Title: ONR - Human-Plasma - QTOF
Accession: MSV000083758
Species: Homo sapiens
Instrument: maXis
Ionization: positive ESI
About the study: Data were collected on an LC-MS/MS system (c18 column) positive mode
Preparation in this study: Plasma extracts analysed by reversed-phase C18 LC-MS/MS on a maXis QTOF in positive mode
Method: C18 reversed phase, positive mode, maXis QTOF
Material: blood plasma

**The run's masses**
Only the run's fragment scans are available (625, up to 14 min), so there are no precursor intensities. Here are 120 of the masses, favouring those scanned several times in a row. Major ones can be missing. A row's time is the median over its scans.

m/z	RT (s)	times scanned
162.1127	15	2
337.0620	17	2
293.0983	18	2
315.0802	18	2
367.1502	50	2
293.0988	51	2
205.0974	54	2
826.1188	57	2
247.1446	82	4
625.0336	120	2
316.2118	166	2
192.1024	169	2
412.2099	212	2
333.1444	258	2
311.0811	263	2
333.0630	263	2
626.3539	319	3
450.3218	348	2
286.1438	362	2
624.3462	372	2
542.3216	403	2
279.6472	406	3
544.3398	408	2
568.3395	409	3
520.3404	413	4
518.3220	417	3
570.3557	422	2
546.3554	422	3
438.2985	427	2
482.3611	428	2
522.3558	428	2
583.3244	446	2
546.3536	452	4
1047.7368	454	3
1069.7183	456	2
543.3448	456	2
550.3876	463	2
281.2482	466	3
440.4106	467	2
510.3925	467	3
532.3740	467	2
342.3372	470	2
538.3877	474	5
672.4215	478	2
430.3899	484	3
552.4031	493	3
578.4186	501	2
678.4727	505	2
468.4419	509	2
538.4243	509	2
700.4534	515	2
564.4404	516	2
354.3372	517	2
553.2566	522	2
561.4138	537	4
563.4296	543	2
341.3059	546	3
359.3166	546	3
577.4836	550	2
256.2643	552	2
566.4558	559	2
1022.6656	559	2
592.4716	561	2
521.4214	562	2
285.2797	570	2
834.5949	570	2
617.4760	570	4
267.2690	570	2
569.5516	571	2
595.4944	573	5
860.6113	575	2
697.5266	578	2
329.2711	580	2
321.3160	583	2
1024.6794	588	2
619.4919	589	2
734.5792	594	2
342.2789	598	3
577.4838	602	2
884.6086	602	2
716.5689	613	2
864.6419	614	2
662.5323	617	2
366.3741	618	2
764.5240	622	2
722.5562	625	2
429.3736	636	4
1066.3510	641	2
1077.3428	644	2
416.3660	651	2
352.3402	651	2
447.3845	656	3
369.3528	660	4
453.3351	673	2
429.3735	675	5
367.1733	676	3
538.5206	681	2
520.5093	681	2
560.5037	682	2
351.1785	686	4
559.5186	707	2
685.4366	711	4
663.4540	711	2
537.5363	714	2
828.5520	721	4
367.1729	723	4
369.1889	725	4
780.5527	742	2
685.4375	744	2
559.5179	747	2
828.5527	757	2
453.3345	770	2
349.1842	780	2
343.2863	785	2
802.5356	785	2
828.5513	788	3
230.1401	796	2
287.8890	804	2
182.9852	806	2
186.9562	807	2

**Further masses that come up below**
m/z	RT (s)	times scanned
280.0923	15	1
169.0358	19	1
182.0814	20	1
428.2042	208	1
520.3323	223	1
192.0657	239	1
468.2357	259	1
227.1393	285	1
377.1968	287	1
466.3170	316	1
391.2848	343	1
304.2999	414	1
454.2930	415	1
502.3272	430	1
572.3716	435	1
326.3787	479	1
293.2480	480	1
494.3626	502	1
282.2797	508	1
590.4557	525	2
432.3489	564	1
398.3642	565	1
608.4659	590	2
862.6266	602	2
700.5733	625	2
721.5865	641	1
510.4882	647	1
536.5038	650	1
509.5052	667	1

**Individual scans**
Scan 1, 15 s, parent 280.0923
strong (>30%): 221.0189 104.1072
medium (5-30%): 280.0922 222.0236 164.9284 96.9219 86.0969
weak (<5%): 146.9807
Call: Peaks explained: 221.0189 C5H11NaO6P+, 104.1072 C5H14NO+, 86.0969 C5H12N+. Best structure, with high confidence: Glycero-3-phosphocholine, C[N+](C)(C)CCOP(=O)([O-])OCC(O)CO (C8H20NO6P, [M+Na]+). (p = 0.95). Class: Glycerophospholipids.
Candidates for C8H20NO6P [M+Na]+, with the chance of each:
  95% Glycero-3-phosphocholine, C[N+](C)(C)CCOP(=O)([O-])OCC(O)CO
  5% not listed

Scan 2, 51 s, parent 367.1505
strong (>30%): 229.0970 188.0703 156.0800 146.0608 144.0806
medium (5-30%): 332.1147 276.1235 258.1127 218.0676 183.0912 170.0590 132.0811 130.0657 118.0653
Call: Precursor loses H2O + NH3 to 332.1147. Peaks explained: 229.0970 C13H13N2O2+, 188.0703 C11H10NO2+, 146.0608 C9H8NO+, 144.0806 C10H10N+. Likely 1-beta-D-Glucopyranosyl-L-tryptophan, NC(Cc1cn(C2OC(CO)C(O)C(O)C2O)c2ccccc12)C(=O)O (C17H22N2O7, [M+H]+). (p = 0.71). Class: Nucleoside and nucleotide analogues.
Candidates for C17H22N2O7 [M+H]+, with the chance of each:
  71% 1-beta-D-Glucopyranosyl-L-tryptophan, NC(Cc1cn(C2OC(CO)C(O)C(O)C2O)c2ccccc12)C(=O)O
  9% Tryptophan 2-C-mannoside, NC(Cc1c(C2OC(CO)C(O)C(O)C2O)[nH]c2ccccc12)C(=O)O
  20% not listed

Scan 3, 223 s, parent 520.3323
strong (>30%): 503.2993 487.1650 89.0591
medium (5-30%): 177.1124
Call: Likely undecaethylene glycol, OCCOCCOCCOCCOCCOCCOCCOCCOCCOCCOCCO (C22H46O12, [M+NH4]+). This scan alone may not settle the call. (p = 0.89).
Candidates for C22H46O12 [M+NH4]+, with the chance of each:
  89% undecaethylene glycol, OCCOCCOCCOCCOCCOCCOCCOCCOCCOCCOCCO
  11% not listed

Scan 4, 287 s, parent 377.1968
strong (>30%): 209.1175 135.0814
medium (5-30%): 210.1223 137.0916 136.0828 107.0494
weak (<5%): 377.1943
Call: Fragment formulas: 209.1175 C12H17O3+, 135.0814 C9H11O+, 107.0494 C7H7O+. Likely Bisphenol A bis(2,3-dihydroxypropyl) ether, CC(C)(c1ccc(OCC(O)CO)cc1)c1ccc(OCC(O)CO)cc1 (C21H28O6, [M+H]+). (p = 0.85). Class: Benzene and substituted derivatives.
Candidates for C21H28O6 [M+H]+, with the chance of each:
  85% Bisphenol A bis(2,3-dihydroxypropyl) ether, CC(C)(c1ccc(OCC(O)CO)cc1)c1ccc(OCC(O)CO)cc1
  15% not listed

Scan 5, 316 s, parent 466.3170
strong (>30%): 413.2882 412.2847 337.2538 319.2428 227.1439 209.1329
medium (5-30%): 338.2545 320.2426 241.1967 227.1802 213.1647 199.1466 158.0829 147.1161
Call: Fragment formulas: 412.2847 C26H38NO3+, 337.2538 C24H33O+, 209.1329 C16H17+. [M+H]+ of C26H43NO6. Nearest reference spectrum glycocholic acid, CC(CCC(O)=NCC(=O)O)C1CCC2C3C(O)CC4CC(O)CCC4(C)C3CC(O)C12C; the fit is partial, so an isomer is as likely. Ambiguous: glycohyocholic acid (CC(CCC(=O)NCC(=O)O)C1CCC2C3C(O)C(O)C4CC(O)CCC4(C)C3CCC12C) fits too.

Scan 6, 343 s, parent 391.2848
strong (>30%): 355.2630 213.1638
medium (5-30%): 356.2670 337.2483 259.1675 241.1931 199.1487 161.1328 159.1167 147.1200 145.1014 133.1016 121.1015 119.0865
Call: The precursor loses H4O2 (two waters) to 355.2630. [M+H-H2O]+ of cholic acid (C24H40O5); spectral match. CC(CCC(=O)O)C1CCC2C3C(O)CC4CC(O)CCC4(C)C3CC(O)C12C Alternative with the same formula: CC(CCC(=O)O)C1CCC2(O)C3C(O)CC4CC(O)CCC4(C)C3CCC12C.

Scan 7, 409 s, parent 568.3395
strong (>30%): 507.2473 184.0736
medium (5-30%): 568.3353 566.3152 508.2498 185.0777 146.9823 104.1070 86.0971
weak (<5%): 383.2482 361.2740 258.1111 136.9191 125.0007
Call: Assigned product ions: 104.1070 C5H14NO+, 86.0971 C5H12N+. Probably LPC 22:6, C30H50NO7P, as [M+H]+. (p = 0.85)

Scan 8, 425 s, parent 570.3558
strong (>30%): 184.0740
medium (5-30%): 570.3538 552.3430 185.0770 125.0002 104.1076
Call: Fragment formulas: 125.0002 C2H6O4P+, 104.1076 C5H14NO+. Lipid: LPC 22:5 (C30H52NO7P, [M+H]+). The chain is known only by its carbons and double bonds.

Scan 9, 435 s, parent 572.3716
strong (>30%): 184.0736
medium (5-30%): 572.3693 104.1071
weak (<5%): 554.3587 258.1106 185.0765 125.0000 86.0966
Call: Lipid: LPC 22:4 (C30H54NO7P, [M+H]+). Double-bond position and branching are not determined.

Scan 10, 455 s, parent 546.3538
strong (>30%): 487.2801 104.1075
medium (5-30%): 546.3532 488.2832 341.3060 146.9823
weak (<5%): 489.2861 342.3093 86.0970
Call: C26H54NO7P, seen as [M+Na]+: LPC 18:0. The spectrum gives chain length, not branching or attachment site. Class: lysophosphatidylcholine.

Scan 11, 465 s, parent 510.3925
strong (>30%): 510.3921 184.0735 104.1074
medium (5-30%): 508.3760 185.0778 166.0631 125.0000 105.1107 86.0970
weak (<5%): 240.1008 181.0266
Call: Characteristic ions: 104.1074 choline. LPC O-18:0, C26H56NO6P, [M+H]+ (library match). Class: ether lysophosphatidylcholine.

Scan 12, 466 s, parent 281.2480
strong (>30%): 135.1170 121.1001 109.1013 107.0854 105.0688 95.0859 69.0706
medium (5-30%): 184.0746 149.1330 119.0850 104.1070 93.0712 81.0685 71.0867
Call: A weak lead: FA 18:2, C18H32O2, [M+H]+. This scan alone may not settle the call. (p = 0.52)

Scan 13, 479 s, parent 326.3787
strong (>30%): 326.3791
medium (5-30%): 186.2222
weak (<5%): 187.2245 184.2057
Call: Didecyl-dimethylammonium, CCCCCCCCCC[N+](C)(C)CCCCCCCCCC or a close isomer (C22H48N, [M]+). (p = 0.96) Class: Organonitrogen compounds.

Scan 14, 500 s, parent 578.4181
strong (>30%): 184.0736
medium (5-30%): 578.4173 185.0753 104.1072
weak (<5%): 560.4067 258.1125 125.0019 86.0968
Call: LPC 22:1, C30H60NO7P, [M+H]+; lysophosphatidylcholine by its class-specific fragments. Double-bond position and branching are not determined.

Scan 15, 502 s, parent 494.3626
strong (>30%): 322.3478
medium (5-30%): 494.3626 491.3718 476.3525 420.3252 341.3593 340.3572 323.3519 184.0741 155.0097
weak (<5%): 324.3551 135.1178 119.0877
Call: Lipid LPE O-20:1 (C25H52NO6P, [M+H]+); chains and positions are not fixed. (p = 0.94)

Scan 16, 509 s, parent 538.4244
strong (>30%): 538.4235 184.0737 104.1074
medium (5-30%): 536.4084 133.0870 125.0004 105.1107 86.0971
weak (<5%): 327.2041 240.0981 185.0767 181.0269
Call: A weak lead: LPC O-20:0, C28H60NO6P, [M+H]+. (p = 0.67)

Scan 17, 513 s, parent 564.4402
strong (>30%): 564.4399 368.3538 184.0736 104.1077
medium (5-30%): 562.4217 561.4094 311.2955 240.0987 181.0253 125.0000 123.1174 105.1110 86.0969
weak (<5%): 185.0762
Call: Assigned ions: 368.3538 C23H46NO2+, 311.2955 C20H39O2+, 125.0000 C2H6O4P+, 123.1174 C9H15+, 104.1077 C5H14NO+, 86.0969 C5H12N+. A weak lead: LPC O-22:1, C30H62NO6P, [M+H]+. (p = 0.91)

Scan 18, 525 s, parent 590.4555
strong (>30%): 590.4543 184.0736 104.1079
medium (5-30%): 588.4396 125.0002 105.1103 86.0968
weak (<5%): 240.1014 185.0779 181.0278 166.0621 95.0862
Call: Fragments: 125.0002 C2H6O4P+, 104.1079 C5H14NO+. A weak lead: LPC O-24:2, C32H64NO6P, [M+H]+. (p = 0.53)

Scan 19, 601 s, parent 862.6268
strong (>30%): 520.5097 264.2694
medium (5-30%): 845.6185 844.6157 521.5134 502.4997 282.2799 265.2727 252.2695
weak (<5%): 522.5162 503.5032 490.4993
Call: Fragment formulas: 844.6157 C46H86NO12+, 520.5097 C34H66NO2+, 502.4997 C34H64NO+, 282.2799 C18H36NO+, 264.2694 C18H34N+, 252.2695 C17H34N+. C46H87NO13, seen as [M+H]+: Hex2Cer 18:1;O2/16:0. Compound class: dihexosylceramide.

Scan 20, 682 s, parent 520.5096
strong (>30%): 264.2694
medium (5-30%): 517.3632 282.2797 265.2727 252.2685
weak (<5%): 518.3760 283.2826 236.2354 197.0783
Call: Peaks explained: 282.2797 C18H36NO+, 264.2694 C18H34N+, 252.2685 C17H34N+. Lipid: Cer 18:1;O2/16:0 (C34H67NO3, [M+H-H2O]+). Double-bond positions are not determined.

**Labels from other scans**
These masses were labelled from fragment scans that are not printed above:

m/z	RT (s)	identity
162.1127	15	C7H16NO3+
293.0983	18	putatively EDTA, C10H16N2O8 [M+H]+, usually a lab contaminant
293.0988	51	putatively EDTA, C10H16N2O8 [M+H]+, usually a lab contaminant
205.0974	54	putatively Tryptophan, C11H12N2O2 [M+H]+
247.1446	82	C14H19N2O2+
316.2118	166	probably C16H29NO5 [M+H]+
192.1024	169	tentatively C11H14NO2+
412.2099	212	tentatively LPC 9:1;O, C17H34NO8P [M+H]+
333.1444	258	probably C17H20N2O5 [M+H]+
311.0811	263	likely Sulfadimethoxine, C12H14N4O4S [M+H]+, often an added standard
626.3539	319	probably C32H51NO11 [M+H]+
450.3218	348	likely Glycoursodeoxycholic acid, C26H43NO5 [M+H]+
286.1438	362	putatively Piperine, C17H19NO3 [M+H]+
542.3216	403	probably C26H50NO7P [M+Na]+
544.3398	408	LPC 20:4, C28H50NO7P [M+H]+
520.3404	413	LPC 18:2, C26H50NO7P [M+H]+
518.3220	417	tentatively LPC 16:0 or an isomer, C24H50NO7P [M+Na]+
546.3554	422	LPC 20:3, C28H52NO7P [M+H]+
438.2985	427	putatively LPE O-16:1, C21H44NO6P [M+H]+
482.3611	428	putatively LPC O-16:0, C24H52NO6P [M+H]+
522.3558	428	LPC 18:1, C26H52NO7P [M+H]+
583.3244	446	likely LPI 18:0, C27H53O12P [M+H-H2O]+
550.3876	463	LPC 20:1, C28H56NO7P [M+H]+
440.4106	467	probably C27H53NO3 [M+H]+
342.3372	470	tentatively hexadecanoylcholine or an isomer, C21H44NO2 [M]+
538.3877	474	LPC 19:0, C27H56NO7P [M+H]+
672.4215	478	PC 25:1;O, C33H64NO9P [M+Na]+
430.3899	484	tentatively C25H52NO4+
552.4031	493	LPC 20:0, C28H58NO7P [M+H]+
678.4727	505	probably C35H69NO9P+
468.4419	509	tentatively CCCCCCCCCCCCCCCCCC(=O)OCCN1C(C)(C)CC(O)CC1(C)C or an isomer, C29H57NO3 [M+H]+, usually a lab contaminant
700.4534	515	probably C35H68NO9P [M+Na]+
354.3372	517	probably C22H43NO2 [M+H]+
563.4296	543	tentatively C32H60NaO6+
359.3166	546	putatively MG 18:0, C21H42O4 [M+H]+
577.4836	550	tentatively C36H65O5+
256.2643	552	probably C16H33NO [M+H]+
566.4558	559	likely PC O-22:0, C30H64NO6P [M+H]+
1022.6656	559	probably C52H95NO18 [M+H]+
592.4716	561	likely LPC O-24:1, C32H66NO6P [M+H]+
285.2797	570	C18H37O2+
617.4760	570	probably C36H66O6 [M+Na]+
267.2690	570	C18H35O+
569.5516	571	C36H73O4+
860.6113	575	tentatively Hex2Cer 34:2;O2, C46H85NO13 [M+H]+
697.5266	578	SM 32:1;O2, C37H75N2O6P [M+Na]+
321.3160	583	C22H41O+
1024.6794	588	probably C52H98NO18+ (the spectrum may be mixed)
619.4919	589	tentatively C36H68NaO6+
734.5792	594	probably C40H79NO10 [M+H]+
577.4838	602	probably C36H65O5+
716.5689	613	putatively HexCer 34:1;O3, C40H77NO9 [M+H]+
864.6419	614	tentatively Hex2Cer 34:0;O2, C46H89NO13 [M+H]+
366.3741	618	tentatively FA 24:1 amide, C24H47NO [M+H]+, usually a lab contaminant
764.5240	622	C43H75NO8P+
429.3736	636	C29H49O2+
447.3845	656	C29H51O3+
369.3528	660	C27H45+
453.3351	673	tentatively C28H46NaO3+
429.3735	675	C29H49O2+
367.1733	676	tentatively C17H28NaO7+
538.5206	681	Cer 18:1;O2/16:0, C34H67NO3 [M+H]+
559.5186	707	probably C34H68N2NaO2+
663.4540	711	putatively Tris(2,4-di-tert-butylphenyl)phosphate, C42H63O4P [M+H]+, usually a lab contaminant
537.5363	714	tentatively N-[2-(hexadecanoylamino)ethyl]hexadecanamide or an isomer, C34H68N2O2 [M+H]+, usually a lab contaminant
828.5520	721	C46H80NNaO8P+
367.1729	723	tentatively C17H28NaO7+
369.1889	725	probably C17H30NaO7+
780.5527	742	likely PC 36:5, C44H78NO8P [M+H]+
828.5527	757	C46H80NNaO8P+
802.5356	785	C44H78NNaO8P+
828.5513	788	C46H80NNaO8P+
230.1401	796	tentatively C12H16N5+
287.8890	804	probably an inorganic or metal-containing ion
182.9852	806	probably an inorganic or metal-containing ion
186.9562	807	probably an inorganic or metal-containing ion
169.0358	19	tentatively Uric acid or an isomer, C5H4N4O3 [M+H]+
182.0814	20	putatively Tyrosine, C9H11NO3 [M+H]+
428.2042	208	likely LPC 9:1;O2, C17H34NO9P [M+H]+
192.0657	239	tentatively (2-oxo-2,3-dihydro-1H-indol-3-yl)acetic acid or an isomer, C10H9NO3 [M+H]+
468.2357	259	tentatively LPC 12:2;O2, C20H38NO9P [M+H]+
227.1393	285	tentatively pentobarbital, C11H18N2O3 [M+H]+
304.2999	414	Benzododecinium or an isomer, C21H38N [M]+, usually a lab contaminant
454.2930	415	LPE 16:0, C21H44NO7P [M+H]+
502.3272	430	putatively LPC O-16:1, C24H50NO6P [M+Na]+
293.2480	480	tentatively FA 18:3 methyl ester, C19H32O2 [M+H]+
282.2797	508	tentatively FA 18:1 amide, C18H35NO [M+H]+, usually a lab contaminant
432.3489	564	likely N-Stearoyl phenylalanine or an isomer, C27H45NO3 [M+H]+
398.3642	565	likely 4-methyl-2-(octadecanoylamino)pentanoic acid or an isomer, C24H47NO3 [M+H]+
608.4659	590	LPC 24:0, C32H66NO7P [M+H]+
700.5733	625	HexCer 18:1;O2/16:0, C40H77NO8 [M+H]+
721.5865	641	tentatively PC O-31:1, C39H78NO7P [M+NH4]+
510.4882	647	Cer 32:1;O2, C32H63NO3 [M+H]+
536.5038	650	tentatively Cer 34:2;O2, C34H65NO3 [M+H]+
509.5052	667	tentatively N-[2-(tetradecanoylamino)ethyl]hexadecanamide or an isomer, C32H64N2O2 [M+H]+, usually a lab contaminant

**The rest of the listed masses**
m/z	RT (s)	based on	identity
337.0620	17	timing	probably [M+2Na-H]+ of the molecule that gives 293.0983 (putatively EDTA), usually a lab contaminant
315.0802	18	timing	probably [M+Na]+ of the molecule that gives 293.0983 (putatively EDTA), usually a lab contaminant
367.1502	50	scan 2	likely 1-beta-D-Glucopyranosyl-L-tryptophan, C17H22N2O7 [M+H]+
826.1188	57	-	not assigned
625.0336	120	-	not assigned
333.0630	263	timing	probably [M+Na]+ of the molecule that gives 311.0811 (likely Sulfadimethoxine), often an added standard
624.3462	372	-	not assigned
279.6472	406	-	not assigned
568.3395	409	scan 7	likely LPC 22:6, C30H50NO7P [M+H]+
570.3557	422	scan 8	LPC 22:5, C30H52NO7P [M+H]+
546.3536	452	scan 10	putatively LPC 18:0, C26H54NO7P [M+Na]+
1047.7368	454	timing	probably [2M+H]+ of the molecule that gives 546.3536 (putatively LPC 18:0)
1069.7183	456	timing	probably [2M+Na]+ of the molecule that gives 546.3536 (putatively LPC 18:0)
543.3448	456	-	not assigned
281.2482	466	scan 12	tentatively FA 18:2, C18H32O2 [M+H]+
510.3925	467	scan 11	putatively LPC O-18:0, C26H56NO6P [M+H]+
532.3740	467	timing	probably [M+Na]+ of the molecule that gives 510.3925 (putatively LPC O-18:0)
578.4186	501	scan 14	LPC 22:1, C30H60NO7P [M+H]+
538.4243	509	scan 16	tentatively LPC O-20:0, C28H60NO6P [M+H]+
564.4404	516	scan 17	tentatively LPC O-22:1, C30H62NO6P [M+H]+
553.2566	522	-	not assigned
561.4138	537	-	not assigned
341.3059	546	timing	probably [M+H-H2O]+ of the molecule that gives 359.3166 (putatively MG 18:0)
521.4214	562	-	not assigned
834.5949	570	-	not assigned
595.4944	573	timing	probably [M+H]+ of the molecule that gives 617.4760 (C36H66O6)
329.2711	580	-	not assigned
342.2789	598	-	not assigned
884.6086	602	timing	probably [M+Na]+ of the molecule that gives 862.6266 (putatively Hex2Cer 18:1;O2/16:0)
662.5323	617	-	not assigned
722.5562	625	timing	probably [M+Na]+ of the molecule that gives 700.5733 (HexCer 18:1;O2/16:0)
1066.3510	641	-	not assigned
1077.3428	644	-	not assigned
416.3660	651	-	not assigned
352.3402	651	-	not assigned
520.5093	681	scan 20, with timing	probably [M+H-H2O]+ of the molecule that gives 538.5206 (Cer 18:1;O2/16:0)
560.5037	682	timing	probably [M+Na]+ of the molecule that gives 538.5206 (Cer 18:1;O2/16:0)
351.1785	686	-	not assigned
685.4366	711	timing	probably [M+Na]+ of the molecule that gives 663.4540 (putatively Tris(2,4-di-tert-butylphenyl)phosphate), usually a lab contaminant
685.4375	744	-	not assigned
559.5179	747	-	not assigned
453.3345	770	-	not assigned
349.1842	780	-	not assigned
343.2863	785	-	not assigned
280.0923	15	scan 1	Glycero-3-phosphocholine, C8H20NO6P [M+Na]+
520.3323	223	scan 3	likely undecaethylene glycol, C22H46O12 [M+NH4]+, usually a lab contaminant
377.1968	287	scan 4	likely Bisphenol A bis(2,3-dihydroxypropyl) ether, C21H28O6 [M+H]+, usually a lab contaminant
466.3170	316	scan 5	tentatively glycocholic acid or an isomer, C26H43NO6 [M+H]+
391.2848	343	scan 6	putatively cholic acid or an isomer, C24H40O5 [M+H-H2O]+
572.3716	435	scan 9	LPC 22:4, C30H54NO7P [M+H]+
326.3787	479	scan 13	Didecyl-dimethylammonium or an isomer, C22H48N [M]+, usually a lab contaminant
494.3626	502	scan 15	LPE O-20:1, C25H52NO6P [M+H]+
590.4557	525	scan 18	tentatively LPC O-24:2, C32H64NO6P [M+H]+
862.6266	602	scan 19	putatively Hex2Cer 18:1;O2/16:0, C46H87NO13 [M+H]+

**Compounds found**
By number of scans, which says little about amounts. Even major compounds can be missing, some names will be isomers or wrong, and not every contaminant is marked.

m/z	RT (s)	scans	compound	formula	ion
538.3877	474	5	LPC 19:0	C27H56NO7P	[M+H]+
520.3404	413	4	LPC 18:2	C26H50NO7P	[M+H]+
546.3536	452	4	putatively LPC 18:0	C26H54NO7P	[M+Na]+
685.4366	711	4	putatively Tris(2,4-di-tert-butylphenyl)phosphate, usually a lab contaminant	C42H63O4P	probably [M+Na]+
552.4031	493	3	LPC 20:0	C28H58NO7P	[M+H]+
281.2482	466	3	tentatively FA 18:2	C18H32O2	[M+H]+
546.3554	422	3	LPC 20:3	C28H52NO7P	[M+H]+
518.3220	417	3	tentatively LPC 16:0 or an isomer	C24H50NO7P	[M+Na]+
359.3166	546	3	putatively MG 18:0	C21H42O4	[M+H]+
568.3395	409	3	likely LPC 22:6	C30H50NO7P	[M+H]+
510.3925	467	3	putatively LPC O-18:0	C26H56NO6P	[M+H]+
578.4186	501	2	LPC 22:1	C30H60NO7P	[M+H]+
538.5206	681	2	Cer 18:1;O2/16:0	C34H67NO3	[M+H]+
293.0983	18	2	putatively EDTA, usually a lab contaminant	C10H16N2O8	[M+H]+
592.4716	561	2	likely LPC O-24:1	C32H66NO6P	[M+H]+
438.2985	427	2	putatively LPE O-16:1	C21H44NO6P	[M+H]+
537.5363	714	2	tentatively N-[2-(hexadecanoylamino)ethyl]hexadecanamide or an isomer, usually a lab contaminant	C34H68N2O2	[M+H]+
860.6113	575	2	tentatively Hex2Cer 34:2;O2	C46H85NO13	[M+H]+
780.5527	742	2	likely PC 36:5	C44H78NO8P	[M+H]+
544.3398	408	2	LPC 20:4	C28H50NO7P	[M+H]+
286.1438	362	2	putatively Piperine	C17H19NO3	[M+H]+
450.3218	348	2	likely Glycoursodeoxycholic acid	C26H43NO5	[M+H]+
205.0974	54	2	putatively Tryptophan	C11H12N2O2	[M+H]+
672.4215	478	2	PC 25:1;O	C33H64NO9P	[M+Na]+
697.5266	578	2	SM 32:1;O2	C37H75N2O6P	[M+Na]+
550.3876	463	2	LPC 20:1	C28H56NO7P	[M+H]+
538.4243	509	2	tentatively LPC O-20:0	C28H60NO6P	[M+H]+
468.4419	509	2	tentatively CCCCCCCCCCCCCCCCCC(=O)OCCN1C(C)(C)CC(O)CC1(C)C or an isomer, usually a lab contaminant	C29H57NO3	[M+H]+
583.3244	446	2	likely LPI 18:0	C27H53O12P	[M+H-H2O]+
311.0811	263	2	likely Sulfadimethoxine, often an added standard	C12H14N4O4S	[M+H]+
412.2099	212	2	tentatively LPC 9:1;O	C17H34NO8P	[M+H]+
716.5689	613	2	putatively HexCer 34:1;O3	C40H77NO9	[M+H]+
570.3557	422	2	LPC 22:5	C30H52NO7P	[M+H]+
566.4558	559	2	likely PC O-22:0	C30H64NO6P	[M+H]+
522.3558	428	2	LPC 18:1	C26H52NO7P	[M+H]+
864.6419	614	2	tentatively Hex2Cer 34:0;O2	C46H89NO13	[M+H]+
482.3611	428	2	putatively LPC O-16:0	C24H52NO6P	[M+H]+
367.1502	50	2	likely 1-beta-D-Glucopyranosyl-L-tryptophan	C17H22N2O7	[M+H]+
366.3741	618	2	tentatively FA 24:1 amide, usually a lab contaminant	C24H47NO	[M+H]+
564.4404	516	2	tentatively LPC O-22:1	C30H62NO6P	[M+H]+
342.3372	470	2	tentatively hexadecanoylcholine or an isomer	C21H44NO2	[M]+
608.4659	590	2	LPC 24:0	C32H66NO7P	[M+H]+
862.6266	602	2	putatively Hex2Cer 18:1;O2/16:0	C46H87NO13	[M+H]+
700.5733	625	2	HexCer 18:1;O2/16:0	C40H77NO8	[M+H]+
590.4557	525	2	tentatively LPC O-24:2	C32H64NO6P	[M+H]+
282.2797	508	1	tentatively FA 18:1 amide, usually a lab contaminant	C18H35NO	[M+H]+
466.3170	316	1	tentatively glycocholic acid or an isomer	C26H43NO6	[M+H]+
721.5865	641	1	tentatively PC O-31:1	C39H78NO7P	[M+NH4]+
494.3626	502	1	LPE O-20:1	C25H52NO6P	[M+H]+
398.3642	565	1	likely 4-methyl-2-(octadecanoylamino)pentanoic acid or an isomer	C24H47NO3	[M+H]+
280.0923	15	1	Glycero-3-phosphocholine	C8H20NO6P	[M+Na]+
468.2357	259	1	tentatively LPC 12:2;O2	C20H38NO9P	[M+H]+
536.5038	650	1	tentatively Cer 34:2;O2	C34H65NO3	[M+H]+
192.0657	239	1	tentatively (2-oxo-2,3-dihydro-1H-indol-3-yl)acetic acid or an isomer	C10H9NO3	[M+H]+
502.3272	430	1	putatively LPC O-16:1	C24H50NO6P	[M+Na]+
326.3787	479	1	Didecyl-dimethylammonium or an isomer, usually a lab contaminant	C22H48N	[M]+
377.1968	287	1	likely Bisphenol A bis(2,3-dihydroxypropyl) ether, usually a lab contaminant	C21H28O6	[M+H]+
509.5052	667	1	tentatively N-[2-(tetradecanoylamino)ethyl]hexadecanamide or an isomer, usually a lab contaminant	C32H64N2O2	[M+H]+
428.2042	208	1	likely LPC 9:1;O2	C17H34NO9P	[M+H]+
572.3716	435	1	LPC 22:4	C30H54NO7P	[M+H]+
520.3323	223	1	likely undecaethylene glycol, usually a lab contaminant	C22H46O12	[M+NH4]+
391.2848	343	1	putatively cholic acid or an isomer	C24H40O5	[M+H-H2O]+
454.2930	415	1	LPE 16:0	C21H44NO7P	[M+H]+
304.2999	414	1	Benzododecinium or an isomer, usually a lab contaminant	C21H38N	[M]+
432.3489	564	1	likely N-Stearoyl phenylalanine or an isomer	C27H45NO3	[M+H]+
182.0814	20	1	putatively Tyrosine	C9H11NO3	[M+H]+
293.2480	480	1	tentatively FA 18:3 methyl ester	C19H32O2	[M+H]+
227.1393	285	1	tentatively pentobarbital	C11H18N2O3	[M+H]+
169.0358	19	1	tentatively Uric acid or an isomer	C5H4N4O3	[M+H]+
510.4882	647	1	Cer 32:1;O2	C32H63NO3	[M+H]+